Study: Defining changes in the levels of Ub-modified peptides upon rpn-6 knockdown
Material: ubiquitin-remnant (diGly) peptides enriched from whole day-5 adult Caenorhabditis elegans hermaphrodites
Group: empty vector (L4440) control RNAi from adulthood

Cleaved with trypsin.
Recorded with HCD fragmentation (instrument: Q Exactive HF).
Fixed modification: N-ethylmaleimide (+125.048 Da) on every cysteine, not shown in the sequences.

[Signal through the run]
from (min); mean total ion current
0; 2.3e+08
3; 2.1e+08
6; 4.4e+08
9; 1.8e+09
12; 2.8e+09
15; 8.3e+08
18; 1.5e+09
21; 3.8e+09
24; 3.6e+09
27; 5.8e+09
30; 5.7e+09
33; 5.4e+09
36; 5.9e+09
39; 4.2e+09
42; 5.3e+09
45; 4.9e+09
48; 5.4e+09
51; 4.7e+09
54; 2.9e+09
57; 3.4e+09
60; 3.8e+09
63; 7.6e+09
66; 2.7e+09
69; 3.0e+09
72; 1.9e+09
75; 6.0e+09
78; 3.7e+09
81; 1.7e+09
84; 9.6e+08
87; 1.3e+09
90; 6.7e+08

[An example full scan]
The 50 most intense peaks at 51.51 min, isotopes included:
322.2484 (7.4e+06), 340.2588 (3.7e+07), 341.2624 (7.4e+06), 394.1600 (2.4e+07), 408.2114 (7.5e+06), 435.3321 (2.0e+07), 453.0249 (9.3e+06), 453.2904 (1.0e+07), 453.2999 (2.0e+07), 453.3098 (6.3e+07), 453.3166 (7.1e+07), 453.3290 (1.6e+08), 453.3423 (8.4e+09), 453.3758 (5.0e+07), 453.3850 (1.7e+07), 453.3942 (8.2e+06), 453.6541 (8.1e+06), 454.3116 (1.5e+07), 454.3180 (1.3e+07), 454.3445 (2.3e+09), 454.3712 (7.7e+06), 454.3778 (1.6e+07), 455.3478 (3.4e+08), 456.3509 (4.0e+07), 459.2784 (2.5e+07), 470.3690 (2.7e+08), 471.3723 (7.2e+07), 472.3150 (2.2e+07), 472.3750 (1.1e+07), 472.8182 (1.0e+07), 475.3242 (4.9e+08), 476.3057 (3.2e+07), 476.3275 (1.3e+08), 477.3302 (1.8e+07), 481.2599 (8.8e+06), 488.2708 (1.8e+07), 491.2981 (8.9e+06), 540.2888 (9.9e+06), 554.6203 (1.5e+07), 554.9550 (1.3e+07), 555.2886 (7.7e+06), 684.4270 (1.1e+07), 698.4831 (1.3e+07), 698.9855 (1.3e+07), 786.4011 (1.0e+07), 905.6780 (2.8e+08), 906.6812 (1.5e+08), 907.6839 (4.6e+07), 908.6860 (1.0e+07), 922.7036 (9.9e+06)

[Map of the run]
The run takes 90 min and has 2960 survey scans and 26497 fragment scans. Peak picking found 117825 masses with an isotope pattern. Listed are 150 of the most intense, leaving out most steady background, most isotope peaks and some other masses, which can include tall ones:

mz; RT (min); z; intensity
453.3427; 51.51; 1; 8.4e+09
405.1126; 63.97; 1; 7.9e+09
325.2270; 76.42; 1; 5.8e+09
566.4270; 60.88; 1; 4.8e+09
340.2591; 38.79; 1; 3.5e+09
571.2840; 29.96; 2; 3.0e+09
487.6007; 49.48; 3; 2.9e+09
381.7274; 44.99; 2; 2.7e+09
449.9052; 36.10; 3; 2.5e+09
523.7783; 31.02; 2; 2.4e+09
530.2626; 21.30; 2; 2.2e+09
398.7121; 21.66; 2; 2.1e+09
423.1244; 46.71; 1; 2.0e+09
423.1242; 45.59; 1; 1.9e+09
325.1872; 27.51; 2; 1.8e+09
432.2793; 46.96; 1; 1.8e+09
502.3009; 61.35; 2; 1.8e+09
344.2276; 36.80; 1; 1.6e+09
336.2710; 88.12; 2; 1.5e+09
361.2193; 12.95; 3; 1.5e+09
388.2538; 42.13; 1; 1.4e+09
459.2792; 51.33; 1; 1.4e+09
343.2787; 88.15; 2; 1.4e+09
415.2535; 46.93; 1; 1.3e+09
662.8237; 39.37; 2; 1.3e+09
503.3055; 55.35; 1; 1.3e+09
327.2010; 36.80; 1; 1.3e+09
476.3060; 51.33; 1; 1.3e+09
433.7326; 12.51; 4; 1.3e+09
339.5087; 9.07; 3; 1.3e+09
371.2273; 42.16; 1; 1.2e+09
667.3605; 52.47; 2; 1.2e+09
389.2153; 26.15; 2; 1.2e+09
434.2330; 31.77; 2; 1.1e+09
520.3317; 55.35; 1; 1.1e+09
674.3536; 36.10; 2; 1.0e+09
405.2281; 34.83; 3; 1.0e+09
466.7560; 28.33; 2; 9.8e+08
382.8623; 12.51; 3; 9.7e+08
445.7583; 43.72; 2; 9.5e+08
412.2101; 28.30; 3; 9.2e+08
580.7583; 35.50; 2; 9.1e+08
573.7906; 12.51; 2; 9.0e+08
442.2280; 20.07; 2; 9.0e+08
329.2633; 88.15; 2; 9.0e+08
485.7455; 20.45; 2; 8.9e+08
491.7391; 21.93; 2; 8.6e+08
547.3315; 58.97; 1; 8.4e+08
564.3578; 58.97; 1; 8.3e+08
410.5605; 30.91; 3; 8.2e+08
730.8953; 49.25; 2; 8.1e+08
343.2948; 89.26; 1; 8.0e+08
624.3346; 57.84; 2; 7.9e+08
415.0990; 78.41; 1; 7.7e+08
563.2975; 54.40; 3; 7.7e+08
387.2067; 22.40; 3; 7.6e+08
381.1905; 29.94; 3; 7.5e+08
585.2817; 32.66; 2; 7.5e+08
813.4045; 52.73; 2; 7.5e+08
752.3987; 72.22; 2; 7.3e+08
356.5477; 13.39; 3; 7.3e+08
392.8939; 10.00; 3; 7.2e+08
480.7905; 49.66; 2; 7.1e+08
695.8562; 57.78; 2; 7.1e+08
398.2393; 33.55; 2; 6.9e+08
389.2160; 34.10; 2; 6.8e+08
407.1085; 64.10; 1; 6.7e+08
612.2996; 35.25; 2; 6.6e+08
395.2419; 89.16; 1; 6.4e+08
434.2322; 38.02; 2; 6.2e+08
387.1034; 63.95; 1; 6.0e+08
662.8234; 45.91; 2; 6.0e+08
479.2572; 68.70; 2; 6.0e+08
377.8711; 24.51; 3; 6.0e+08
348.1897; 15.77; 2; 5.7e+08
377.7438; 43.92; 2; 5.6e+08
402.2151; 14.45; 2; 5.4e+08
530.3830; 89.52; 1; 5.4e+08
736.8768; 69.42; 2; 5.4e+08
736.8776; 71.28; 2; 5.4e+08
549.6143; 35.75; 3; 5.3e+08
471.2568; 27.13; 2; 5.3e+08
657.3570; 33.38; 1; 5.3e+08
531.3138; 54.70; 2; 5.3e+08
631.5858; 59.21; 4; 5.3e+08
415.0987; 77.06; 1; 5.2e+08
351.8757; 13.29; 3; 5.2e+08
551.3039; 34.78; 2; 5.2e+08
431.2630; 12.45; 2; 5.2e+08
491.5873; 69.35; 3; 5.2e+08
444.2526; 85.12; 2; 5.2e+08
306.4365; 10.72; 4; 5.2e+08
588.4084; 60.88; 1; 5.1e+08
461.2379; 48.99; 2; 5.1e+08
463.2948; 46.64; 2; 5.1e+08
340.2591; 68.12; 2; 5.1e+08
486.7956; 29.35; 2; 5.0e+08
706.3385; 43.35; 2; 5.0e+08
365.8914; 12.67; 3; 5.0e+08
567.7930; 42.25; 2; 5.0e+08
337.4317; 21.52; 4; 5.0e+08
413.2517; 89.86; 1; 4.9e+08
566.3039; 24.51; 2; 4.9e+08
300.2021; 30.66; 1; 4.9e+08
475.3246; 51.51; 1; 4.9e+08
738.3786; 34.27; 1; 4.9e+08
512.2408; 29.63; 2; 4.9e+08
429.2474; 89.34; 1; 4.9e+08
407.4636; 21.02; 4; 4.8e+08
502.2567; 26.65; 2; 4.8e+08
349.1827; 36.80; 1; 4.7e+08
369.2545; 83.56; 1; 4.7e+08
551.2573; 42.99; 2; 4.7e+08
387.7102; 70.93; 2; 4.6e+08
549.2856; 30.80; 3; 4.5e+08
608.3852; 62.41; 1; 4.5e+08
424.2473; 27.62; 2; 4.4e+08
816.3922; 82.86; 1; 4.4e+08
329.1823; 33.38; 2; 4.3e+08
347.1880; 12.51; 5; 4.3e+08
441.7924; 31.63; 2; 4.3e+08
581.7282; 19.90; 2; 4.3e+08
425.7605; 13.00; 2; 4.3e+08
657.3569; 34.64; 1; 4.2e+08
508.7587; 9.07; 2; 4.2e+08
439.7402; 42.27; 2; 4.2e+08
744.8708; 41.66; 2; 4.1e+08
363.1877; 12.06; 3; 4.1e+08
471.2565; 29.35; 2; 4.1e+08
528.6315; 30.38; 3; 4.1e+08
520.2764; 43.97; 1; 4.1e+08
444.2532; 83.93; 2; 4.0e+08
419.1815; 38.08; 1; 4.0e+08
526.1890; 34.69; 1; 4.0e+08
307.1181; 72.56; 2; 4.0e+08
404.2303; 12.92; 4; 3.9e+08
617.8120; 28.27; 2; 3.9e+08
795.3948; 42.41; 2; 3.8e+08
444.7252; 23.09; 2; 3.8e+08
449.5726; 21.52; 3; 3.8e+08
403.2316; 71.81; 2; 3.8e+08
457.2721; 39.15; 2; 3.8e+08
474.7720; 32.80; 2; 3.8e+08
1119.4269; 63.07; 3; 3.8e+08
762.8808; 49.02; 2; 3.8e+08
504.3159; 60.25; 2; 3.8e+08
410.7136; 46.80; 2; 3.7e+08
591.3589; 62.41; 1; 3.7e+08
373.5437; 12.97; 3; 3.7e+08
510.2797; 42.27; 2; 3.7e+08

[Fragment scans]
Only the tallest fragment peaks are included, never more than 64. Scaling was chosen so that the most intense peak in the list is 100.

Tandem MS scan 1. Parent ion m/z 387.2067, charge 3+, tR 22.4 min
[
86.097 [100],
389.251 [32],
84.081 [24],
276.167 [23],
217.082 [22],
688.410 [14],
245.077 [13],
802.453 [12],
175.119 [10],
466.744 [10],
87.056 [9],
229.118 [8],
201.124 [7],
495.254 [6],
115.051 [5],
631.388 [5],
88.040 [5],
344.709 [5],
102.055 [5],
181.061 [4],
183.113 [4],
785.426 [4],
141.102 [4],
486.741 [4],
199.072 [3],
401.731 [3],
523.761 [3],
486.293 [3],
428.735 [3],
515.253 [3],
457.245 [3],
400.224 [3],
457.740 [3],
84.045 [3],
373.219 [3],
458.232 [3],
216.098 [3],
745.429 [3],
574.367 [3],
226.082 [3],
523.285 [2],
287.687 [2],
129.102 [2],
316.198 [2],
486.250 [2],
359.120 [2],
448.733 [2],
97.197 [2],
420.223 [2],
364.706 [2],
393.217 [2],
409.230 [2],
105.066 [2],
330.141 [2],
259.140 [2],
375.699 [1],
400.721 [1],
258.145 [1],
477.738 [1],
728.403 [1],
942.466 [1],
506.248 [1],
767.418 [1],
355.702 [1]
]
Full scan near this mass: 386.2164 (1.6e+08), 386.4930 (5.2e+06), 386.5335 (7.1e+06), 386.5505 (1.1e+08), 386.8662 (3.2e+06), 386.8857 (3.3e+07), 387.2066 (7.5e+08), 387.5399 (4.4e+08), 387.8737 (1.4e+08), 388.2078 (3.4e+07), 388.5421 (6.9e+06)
Fragment assignments:
mz,ion
175.119,y(1)
276.167,y(2)
389.251,y(3)
631.388,y(4)
316.198,y(4)^2
688.410,y(5)
344.709,y(5)^2
802.453,y(6)
401.731,y(6)^2
523.761,y(8)^2
229.118,b(2)
259.140,y(2)-17
785.426,y(6)-17
393.217,y(6)-17^2
457.245,y(7)-18^2
457.740,y(7)-17^2
515.253,y(8)-17^2
201.124,a(2)
217.082,int(DE-28)
245.077,int(DE)
359.120,int(DEN)
84.045,imm(E-18)
86.097,imm(L/I)
87.056,imm(N)
88.040,imm(D)
102.055,imm(E)
Possible identities:
  IDENGK[GG]ITR	99%

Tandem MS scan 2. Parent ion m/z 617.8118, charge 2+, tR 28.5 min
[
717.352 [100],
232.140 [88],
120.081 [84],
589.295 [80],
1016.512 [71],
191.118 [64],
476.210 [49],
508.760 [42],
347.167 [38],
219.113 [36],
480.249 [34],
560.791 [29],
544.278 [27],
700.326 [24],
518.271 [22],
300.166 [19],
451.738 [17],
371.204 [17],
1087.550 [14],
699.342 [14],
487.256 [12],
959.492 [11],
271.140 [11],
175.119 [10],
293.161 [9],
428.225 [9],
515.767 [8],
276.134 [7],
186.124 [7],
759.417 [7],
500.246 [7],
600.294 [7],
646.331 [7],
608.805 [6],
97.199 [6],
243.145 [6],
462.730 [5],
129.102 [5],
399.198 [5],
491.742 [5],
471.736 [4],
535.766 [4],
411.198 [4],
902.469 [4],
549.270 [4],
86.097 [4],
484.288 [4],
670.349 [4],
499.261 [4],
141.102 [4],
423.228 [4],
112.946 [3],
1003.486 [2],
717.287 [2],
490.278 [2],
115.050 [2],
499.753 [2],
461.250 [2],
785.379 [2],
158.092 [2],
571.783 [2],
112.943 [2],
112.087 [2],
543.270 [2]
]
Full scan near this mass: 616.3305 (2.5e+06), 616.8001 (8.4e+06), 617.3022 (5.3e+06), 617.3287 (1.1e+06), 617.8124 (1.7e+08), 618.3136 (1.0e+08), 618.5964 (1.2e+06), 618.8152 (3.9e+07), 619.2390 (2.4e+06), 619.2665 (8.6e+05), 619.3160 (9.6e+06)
Fragment assignments:
mz,ion
175.119,y(1)
232.140,y(2)
347.167,y(3)
476.210,y(4)
589.295,y(5)
717.352,y(6)
959.492,y(7)
480.249,y(7)^2
1016.512,y(8)
508.760,y(8)^2
1087.550,y(9)
544.278,y(9)^2
219.113,b(2)
276.134,b(3)
518.271,b(4)
646.331,b(5)
759.417,b(6)
1003.486,b(8)
158.092,y(1)-17
699.342,y(6)-18
700.326,y(6)-17
471.736,y(7)-17^2
499.753,y(8)-18^2
500.246,y(8)-17^2
535.766,y(9)-17^2
371.204,b(6)-18^2
191.118,a(2)
490.278,a(4)
608.805,parent-18^2
300.166,int(GK[GG])
428.225,int(GK[GG]Q)
484.288,int(K[GG]QL)
499.261,int(AGK[GG]Q)
86.097,imm(L/I)
112.087,imm(R-17)
120.081,imm(F)
Possible identities:
  FAGK[GG]QLEDGR	99%

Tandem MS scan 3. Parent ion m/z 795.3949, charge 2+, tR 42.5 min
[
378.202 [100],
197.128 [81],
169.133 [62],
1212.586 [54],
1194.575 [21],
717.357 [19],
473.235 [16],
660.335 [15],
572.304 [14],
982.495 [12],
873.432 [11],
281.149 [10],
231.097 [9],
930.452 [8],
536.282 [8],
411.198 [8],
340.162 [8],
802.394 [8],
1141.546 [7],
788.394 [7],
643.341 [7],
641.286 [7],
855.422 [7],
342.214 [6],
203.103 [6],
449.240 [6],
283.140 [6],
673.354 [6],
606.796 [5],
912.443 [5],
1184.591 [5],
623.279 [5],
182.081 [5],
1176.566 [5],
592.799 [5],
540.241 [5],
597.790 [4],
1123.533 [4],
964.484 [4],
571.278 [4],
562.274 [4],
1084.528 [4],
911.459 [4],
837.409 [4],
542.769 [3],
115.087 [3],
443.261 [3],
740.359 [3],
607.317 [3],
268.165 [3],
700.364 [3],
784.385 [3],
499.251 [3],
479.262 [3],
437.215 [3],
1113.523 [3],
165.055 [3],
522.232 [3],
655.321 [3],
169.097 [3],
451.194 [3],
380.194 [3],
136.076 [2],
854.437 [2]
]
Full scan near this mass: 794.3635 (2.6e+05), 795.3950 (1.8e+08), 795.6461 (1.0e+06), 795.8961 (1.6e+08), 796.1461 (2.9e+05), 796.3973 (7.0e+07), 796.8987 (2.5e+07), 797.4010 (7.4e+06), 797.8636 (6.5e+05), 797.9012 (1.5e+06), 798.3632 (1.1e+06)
Fragment assignments:
mz,ion
182.081,y(1)
281.149,y(2)
378.202,y(3)
449.240,y(4)
660.335,y(7)
717.357,y(8)
788.394,y(9)
231.097,b(2)
473.235,b(3)
572.304,b(4)
673.354,b(5)
802.394,b(6)
873.432,b(7)
437.215,b(7)^2
930.452,b(8)
1084.528,b(10)
542.769,b(10)^2
1141.546,b(11)
571.278,b(11)^2
1212.586,b(12)
606.796,b(12)^2
655.321,b(13)^2
784.385,b(6)-18
855.422,b(7)-18
912.443,b(8)-18
1123.533,b(11)-18
562.274,b(11)-18^2
1194.575,b(12)-18
597.790,b(12)-18^2
203.103,a(2)
1184.591,a(12)
169.097,int(AP)
169.133,int(PV-28)
197.128,int(PV)
268.165,int(APV)
283.140,int(AGPG)
342.214,int(K[GG]V)
380.194,int(PGGAP)
443.261,int(K[GG]VT)
479.262,int(PGGAPV)
136.076,imm(Y)
Possible identities:
  TEK[GG]VTEAGPGGAPVY	99%

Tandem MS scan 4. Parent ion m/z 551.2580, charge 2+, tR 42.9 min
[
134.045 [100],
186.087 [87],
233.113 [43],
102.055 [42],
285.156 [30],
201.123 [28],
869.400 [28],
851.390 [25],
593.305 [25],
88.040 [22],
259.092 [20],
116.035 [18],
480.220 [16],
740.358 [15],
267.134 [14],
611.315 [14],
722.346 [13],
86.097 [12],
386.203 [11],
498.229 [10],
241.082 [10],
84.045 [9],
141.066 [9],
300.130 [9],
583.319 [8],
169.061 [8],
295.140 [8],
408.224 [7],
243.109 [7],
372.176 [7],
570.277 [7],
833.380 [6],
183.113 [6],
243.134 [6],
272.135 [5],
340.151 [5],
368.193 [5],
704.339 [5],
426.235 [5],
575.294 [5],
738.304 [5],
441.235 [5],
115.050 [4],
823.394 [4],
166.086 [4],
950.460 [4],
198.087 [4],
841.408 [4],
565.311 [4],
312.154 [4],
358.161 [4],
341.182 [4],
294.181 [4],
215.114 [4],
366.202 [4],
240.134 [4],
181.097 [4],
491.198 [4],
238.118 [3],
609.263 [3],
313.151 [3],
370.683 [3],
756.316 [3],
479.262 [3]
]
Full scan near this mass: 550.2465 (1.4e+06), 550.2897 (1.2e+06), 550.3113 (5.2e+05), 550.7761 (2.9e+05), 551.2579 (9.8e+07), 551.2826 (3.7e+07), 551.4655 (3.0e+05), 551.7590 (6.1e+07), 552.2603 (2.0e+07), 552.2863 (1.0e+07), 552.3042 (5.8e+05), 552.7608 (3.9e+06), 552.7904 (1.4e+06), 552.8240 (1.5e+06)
Fragment assignments:
mz,ion
134.045,y(1)
233.113,y(2)
491.198,y(4)
115.050,b(2)
186.087,b(3)
243.109,b(4)
300.130,b(5)
498.229,b(7)
611.315,b(8)
740.358,b(9)
869.400,b(10)
116.035,y(1)-18
480.220,b(7)-18
593.305,b(8)-18
722.346,b(9)-18
851.390,b(10)-18
950.460,b(11)-18
215.114,a(4)
272.135,a(5)
583.319,a(8)
841.408,a(10)
241.082,int(EE-18)
243.134,int(IE)
259.092,int(EE)
313.151,int(GGPT)
340.151,int(EEV-18)
358.161,int(EEV)
372.176,int(IEE)
441.235,int(PTIE)
570.277,int(PTIEE)
84.045,imm(E-18)
86.097,imm(L/I)
88.040,imm(D)
102.055,imm(E)
Possible identities:
  GGAGGPTIEEVD	99%

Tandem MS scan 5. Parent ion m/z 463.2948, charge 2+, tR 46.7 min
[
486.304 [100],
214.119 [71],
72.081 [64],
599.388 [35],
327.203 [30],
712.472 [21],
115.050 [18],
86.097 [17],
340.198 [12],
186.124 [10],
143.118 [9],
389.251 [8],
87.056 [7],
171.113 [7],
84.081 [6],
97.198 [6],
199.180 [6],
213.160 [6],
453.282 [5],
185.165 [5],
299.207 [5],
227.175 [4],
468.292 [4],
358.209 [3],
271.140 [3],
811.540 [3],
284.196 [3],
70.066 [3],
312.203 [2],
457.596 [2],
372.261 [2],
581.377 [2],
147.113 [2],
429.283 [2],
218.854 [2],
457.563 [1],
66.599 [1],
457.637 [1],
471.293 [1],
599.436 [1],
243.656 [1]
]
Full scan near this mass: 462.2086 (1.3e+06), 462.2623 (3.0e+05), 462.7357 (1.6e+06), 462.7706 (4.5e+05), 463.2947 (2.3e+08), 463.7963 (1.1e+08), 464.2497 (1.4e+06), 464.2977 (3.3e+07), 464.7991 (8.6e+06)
Fragment assignments:
mz,ion
147.113,y(1)
389.251,y(2)
486.304,y(3)
599.388,y(4)
712.472,y(5)
811.540,y(6)
115.050,b(2)
214.119,b(3)
327.203,b(4)
468.292,y(3)-18
581.377,y(4)-18
87.056,a(2)
186.124,a(3)
299.207,a(4)
185.165,int(VI-28)
199.180,int(II-28)
213.160,int(VI)
227.175,int(II)
312.203,int(PK[GG]-28)
340.198,int(PK[GG])
453.282,int(IPK[GG])
70.066,imm(P)
72.081,imm(V)
84.081,imm(K-17)
86.097,imm(L/I)
Possible identities:
  GGVIIPK[GG]K	95%

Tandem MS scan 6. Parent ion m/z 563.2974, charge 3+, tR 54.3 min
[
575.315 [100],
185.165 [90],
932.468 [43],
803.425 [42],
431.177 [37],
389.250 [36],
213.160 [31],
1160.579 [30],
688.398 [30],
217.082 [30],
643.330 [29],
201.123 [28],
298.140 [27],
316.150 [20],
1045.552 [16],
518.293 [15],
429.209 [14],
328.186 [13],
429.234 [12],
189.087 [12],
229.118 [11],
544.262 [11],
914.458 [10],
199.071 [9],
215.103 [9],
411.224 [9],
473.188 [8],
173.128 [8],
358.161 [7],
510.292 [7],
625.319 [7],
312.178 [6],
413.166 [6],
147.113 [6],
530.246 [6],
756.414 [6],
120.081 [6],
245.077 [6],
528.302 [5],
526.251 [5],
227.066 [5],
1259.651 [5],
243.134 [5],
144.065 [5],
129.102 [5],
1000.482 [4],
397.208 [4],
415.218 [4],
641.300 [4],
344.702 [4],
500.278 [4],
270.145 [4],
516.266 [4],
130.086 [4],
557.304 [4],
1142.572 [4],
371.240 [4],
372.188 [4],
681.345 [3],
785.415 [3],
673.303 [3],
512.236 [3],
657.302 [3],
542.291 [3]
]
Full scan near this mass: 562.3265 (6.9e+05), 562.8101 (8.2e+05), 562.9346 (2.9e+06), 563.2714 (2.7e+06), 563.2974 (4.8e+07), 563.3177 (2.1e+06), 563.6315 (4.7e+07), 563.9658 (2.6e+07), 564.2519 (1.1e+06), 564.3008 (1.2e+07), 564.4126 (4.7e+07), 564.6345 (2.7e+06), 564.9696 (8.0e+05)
Fragment assignments:
mz,ion
147.113,y(1)
389.250,y(2)
518.293,y(3)
575.315,y(4)
688.398,y(5)
344.702,y(5)^2
803.425,y(6)
932.468,y(7)
1045.552,y(8)
1160.579,y(9)
1259.651,y(10)
213.160,b(2)
328.186,b(3)
429.234,b(4)
528.302,b(5)
643.330,b(6)
756.414,b(7)
1000.482,b(9)
129.102,y(1)-18
130.086,y(1)-17
371.240,y(2)-18
500.278,y(3)-18
557.304,y(4)-18
785.415,y(6)-18
914.458,y(7)-18
1142.572,y(9)-18
411.224,b(4)-18
510.292,b(5)-18
625.319,b(6)-18
185.165,a(2)
173.128,int(TV-28)
189.087,int(DT-28)
199.071,int(DT-18)
201.123,int(TV)
215.103,int(VD)
217.082,int(DT)
227.066,int(ED-18)
229.118,int(DI)
243.134,int(IE)
245.077,int(ED)
298.140,int(VDT-18)
316.150,int(VDT)
358.161,int(DIE)
372.188,int(EK[GG])
415.218,int(VDTV)
429.209,int(GEK[GG])
431.177,int(DTVD)
473.188,int(DIED)
542.291,int(IGEK[GG])
Possible identities:
  IVDTVDIEDIGEK[GG]K	99%

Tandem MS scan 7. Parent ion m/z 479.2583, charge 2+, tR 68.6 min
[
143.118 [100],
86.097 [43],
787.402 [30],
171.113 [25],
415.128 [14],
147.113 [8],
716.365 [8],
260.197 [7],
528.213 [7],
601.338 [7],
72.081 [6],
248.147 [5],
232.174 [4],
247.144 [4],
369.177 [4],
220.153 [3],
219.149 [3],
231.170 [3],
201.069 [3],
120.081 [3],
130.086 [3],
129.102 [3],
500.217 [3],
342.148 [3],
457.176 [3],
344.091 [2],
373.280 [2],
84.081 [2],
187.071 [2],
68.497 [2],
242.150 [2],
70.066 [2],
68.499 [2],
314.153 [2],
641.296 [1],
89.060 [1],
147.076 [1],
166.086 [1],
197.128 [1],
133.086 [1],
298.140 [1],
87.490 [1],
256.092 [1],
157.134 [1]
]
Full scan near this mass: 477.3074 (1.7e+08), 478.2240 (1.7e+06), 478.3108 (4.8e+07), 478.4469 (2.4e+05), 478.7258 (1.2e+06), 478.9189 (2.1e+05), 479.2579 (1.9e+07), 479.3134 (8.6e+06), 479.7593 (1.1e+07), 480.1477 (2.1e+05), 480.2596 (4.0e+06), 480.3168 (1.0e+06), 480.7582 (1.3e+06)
Fragment assignments:
mz,ion
147.113,y(1)
260.197,y(2)
373.280,y(3)
601.338,y(4)
716.365,y(5)
787.402,y(6)
171.113,b(2)
242.150,b(3)
129.102,y(1)-18
130.086,y(1)-17
143.118,a(2)
187.071,int(AD)
314.153,int(CL-28)
342.148,int(CL)
344.091,int(DC)
415.128,int(ADC)
457.176,int(DCL)
528.213,int(LADC)
84.081,imm(K-17)
86.097,imm(L/I)
Possible identities:
  GLADCLIK	99%

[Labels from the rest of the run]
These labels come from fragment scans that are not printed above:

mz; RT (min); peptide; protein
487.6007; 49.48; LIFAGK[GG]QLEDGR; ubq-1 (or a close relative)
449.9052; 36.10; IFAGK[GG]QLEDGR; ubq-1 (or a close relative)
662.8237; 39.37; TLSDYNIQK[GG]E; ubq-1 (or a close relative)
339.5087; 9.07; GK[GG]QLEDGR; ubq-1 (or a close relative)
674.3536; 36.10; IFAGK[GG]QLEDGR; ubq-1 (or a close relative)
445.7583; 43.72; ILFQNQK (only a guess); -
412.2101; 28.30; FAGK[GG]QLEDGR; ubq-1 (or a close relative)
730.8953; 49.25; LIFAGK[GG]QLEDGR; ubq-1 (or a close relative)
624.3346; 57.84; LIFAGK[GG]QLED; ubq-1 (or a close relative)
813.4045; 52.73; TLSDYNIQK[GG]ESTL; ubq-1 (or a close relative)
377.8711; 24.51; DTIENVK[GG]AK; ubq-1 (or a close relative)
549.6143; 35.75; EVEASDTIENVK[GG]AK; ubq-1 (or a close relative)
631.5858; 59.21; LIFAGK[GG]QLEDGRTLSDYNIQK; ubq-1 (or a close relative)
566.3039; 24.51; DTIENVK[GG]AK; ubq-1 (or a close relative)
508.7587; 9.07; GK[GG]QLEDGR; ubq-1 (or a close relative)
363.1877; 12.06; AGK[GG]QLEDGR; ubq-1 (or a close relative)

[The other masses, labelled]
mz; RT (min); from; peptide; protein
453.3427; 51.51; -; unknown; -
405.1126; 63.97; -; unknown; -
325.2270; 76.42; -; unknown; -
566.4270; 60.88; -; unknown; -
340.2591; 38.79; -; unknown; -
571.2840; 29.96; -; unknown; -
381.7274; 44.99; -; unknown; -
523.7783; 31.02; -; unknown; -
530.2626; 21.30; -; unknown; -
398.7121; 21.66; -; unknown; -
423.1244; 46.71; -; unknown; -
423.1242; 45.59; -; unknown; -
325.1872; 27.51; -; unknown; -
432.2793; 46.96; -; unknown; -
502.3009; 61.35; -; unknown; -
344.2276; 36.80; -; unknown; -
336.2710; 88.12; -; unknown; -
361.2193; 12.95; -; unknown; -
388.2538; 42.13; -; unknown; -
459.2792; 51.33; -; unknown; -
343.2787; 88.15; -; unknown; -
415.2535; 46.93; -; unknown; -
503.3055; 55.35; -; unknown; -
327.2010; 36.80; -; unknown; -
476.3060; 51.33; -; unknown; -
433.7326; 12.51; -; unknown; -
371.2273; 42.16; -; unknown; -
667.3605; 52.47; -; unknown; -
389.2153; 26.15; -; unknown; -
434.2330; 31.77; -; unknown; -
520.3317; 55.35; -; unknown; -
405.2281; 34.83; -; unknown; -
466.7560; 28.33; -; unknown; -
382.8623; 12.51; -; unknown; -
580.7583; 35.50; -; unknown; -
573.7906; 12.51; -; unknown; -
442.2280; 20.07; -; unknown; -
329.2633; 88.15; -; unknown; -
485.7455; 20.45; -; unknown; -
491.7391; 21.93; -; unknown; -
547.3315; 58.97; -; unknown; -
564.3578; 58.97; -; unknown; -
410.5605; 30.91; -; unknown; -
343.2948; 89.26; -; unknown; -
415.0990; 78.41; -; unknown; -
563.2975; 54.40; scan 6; IVDTVDIEDIGEK[GG]K; klp-17
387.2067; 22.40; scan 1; IDENGK[GG]ITR; rps-27A
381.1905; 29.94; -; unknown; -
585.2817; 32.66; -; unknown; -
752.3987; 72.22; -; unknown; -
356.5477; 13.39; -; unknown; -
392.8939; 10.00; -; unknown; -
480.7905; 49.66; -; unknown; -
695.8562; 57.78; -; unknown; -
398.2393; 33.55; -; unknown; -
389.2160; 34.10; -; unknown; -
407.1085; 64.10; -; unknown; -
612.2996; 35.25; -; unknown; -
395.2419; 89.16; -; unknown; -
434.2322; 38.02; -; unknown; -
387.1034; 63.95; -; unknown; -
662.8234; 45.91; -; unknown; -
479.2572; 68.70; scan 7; GLADCLIK; ADP/ATP translocase (Q17407)
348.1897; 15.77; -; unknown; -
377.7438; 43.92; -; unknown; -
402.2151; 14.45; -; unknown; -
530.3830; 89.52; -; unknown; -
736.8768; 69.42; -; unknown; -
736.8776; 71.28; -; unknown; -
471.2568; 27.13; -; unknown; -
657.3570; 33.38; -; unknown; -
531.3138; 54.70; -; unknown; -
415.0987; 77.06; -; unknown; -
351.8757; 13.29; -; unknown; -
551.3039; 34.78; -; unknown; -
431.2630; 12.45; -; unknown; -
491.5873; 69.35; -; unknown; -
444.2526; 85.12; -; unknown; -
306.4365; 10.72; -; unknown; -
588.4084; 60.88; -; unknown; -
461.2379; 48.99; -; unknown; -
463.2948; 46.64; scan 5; GGVIIPK[GG]K; cht-1
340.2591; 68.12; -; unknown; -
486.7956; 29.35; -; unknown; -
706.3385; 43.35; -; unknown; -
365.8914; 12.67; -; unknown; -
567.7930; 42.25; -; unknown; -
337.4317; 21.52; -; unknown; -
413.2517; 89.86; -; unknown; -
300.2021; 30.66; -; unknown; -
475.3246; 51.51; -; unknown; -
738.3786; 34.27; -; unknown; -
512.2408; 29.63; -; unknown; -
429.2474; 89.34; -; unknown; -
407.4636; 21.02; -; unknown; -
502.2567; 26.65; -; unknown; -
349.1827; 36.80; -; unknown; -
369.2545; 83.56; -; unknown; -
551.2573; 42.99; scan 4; GGAGGPTIEEVD; hsp-1
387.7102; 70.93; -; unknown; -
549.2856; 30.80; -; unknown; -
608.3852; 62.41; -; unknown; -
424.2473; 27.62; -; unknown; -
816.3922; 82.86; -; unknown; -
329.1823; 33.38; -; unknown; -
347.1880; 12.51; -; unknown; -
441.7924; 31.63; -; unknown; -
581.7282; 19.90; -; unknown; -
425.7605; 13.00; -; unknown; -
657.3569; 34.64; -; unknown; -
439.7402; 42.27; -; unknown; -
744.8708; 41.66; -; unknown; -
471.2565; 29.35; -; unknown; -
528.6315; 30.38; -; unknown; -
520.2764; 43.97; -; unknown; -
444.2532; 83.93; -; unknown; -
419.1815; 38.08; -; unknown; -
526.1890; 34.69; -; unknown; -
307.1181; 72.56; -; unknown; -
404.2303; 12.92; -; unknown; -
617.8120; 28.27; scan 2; FAGK[GG]QLEDGR; ubq-1 (or a close relative)
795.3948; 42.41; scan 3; TEK[GG]VTEAGPGGAPVY; rps-10
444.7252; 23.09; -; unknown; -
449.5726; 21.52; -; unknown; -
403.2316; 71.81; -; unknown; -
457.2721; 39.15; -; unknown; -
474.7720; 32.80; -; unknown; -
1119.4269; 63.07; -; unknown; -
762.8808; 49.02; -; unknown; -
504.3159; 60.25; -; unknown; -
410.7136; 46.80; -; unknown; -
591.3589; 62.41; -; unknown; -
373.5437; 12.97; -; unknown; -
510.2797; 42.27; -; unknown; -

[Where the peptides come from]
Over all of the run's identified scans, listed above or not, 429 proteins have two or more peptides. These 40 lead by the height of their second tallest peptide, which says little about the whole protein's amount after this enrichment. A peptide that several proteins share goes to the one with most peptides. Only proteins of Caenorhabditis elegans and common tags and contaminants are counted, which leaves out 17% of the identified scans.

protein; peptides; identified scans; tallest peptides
Polyubiquitin-A (ubq-1, P0CG71); 49; 226; 2.9e+09 2.5e+09 1.3e+09
Actin-1 (act-1, P0DM41) (or a close relative); 54; 96; 7.9e+08 4.2e+08 3.4e+08
Plectin/eS10 N-terminal domain-containing protein (rps-10, O01869); 6; 12; 3.8e+08 3.6e+08 3.4e+08
Vitellogenin-2 (vit-2, P05690); 153; 209; 3.7e+08 3.1e+08 2.0e+08
Vitellogenin-6 (vit-6, P18948); 130; 190; 3.4e+08 3.1e+08 2.7e+08
Heat shock protein hsp-1 (hsp-1, P09446); 51; 107; 4.7e+08 3.1e+08 1.9e+08
Small ubiquitin-related modifier (smo-1, P55853); 15; 24; 3.1e+08 2.2e+08 9.7e+07
Tropomyosin isoforms a/b/d/f (lev-11, Q22866); 46; 70; 2.3e+08 1.9e+08 1.7e+08
Myosin-4 (unc-54, P02566); 146; 199; 2.0e+08 1.7e+08 1.7e+08
Vitellogenin-5 (vit-5, P06125); 91; 117; 1.8e+08 1.6e+08 1.3e+08
Elongation factor 1-alpha (eef-1A.1, P53013); 37; 60; 4.3e+08 1.5e+08 1.1e+08
Myosin regulatory light chain 1 (mlc-1, P19625) (or a close relative); 13; 23; 1.4e+08 1.0e+08 9.1e+07
Myosin, essential light chain (mlc-3, P53014); 15; 21; 1.5e+08 1.0e+08 8.8e+07
ADP/ATP translocase (Q17407); 6; 7; 6.0e+08 1.0e+08 3.0e+07
Uterine Lumin Expressed/locailized (ule-3, Q18947); 9; 10; 9.8e+07 9.5e+07 4.9e+07
Paramyosin (unc-15, P10567); 61; 79; 9.9e+07 9.3e+07 6.7e+07
Peroxiredoxin prdx-2 (prdx-2, A0A0K3AUJ9); 13; 17; 1.2e+08 8.6e+07 4.6e+07
Immunoglobulin G-binding protein A (spa, P38507, Staphylococcus aureus), a common contaminant; 30; 41; 1.7e+08 8.0e+07 4.4e+07
Caveolin-1 (cav-1, Q94051); 18; 34; 2.0e+08 7.9e+07 5.7e+07
Stress-induced protein 1 (sip-1, Q20363); 14; 31; 8.6e+07 7.8e+07 7.2e+07
ATP synthase subunit alpha, mitochondrial (atp-1, Q9XXK1); 17; 17; 1.6e+08 7.8e+07 3.9e+07
Transthyretin-like protein 16 (ttr-16, P55955); 9; 12; 1.0e+08 6.8e+07 2.3e+07
Intermediate filament protein ifb-1 (ifb-1, Q19289); 32; 47; 7.2e+07 6.7e+07 5.0e+07
E1 ubiquitin-activating enzyme (uba-1, Q27481); 5; 12; 8.3e+07 6.7e+07 4.7e+07
Calponin-like protein OV9M (clik-1, Q23050); 14; 22; 7.8e+07 6.6e+07 6.4e+07
32 kDa GBP (lec-2, Q20684); 31; 37; 6.4e+07 6.0e+07 4.7e+07
Prothymosin alpha (CELE_T24B8.3, Q22719); 5; 12; 8.5e+07 5.8e+07 1.1e+07
Lysosome-Related Organelle protein (lro-1, Q23179); 9; 10; 1.6e+08 5.5e+07 7.0e+06
Kinesin like protein (klp-17, Q9NL51); 6; 10; 7.7e+08 5.4e+07 7.7e+06
Fatty-acid and retinol-binding protein 1 (far-1, P34382); 11; 14; 8.2e+07 5.3e+07 4.6e+07
DAF-16/FOXO Controlled, germline Tumor affecting (dct-16, Q9XX57); 7; 8; 1.8e+08 5.2e+07 3.4e+07
Malate dehydrogenase, mitochondrial (mdh-2, O02640); 10; 10; 5.2e+07 5.0e+07 3.3e+07
Troponin T (tnt-2, Q7Z072); 11; 18; 5.6e+07 4.8e+07 3.4e+07
Transthyretin-like family protein (ttr-51, O62289); 7; 8; 1.4e+08 4.8e+07 3.6e+07
Protein unc-87 (unc-87, P37806); 14; 18; 1.3e+08 4.5e+07 4.3e+07
Secreted protein (perm-2, O44145); 5; 6; 7.4e+07 4.5e+07 7.4e+06
Uncharacterized protein C51G7.4 (C51G7.4, Q9N5W1); 3; 4; 1.1e+08 4.4e+07 8.5e+06
UV excision repair protein RAD23 (rad-23, Q23451); 13; 16; 1.2e+08 4.3e+07 2.1e+07
glutathione transferase (gst-24, Q93694); 6; 11; 7.2e+07 4.3e+07 1.9e+07
Small ribosomal subunit protein uS10 (rps-20, Q8WQA8); 12; 25; 7.0e+07 4.2e+07 3.2e+07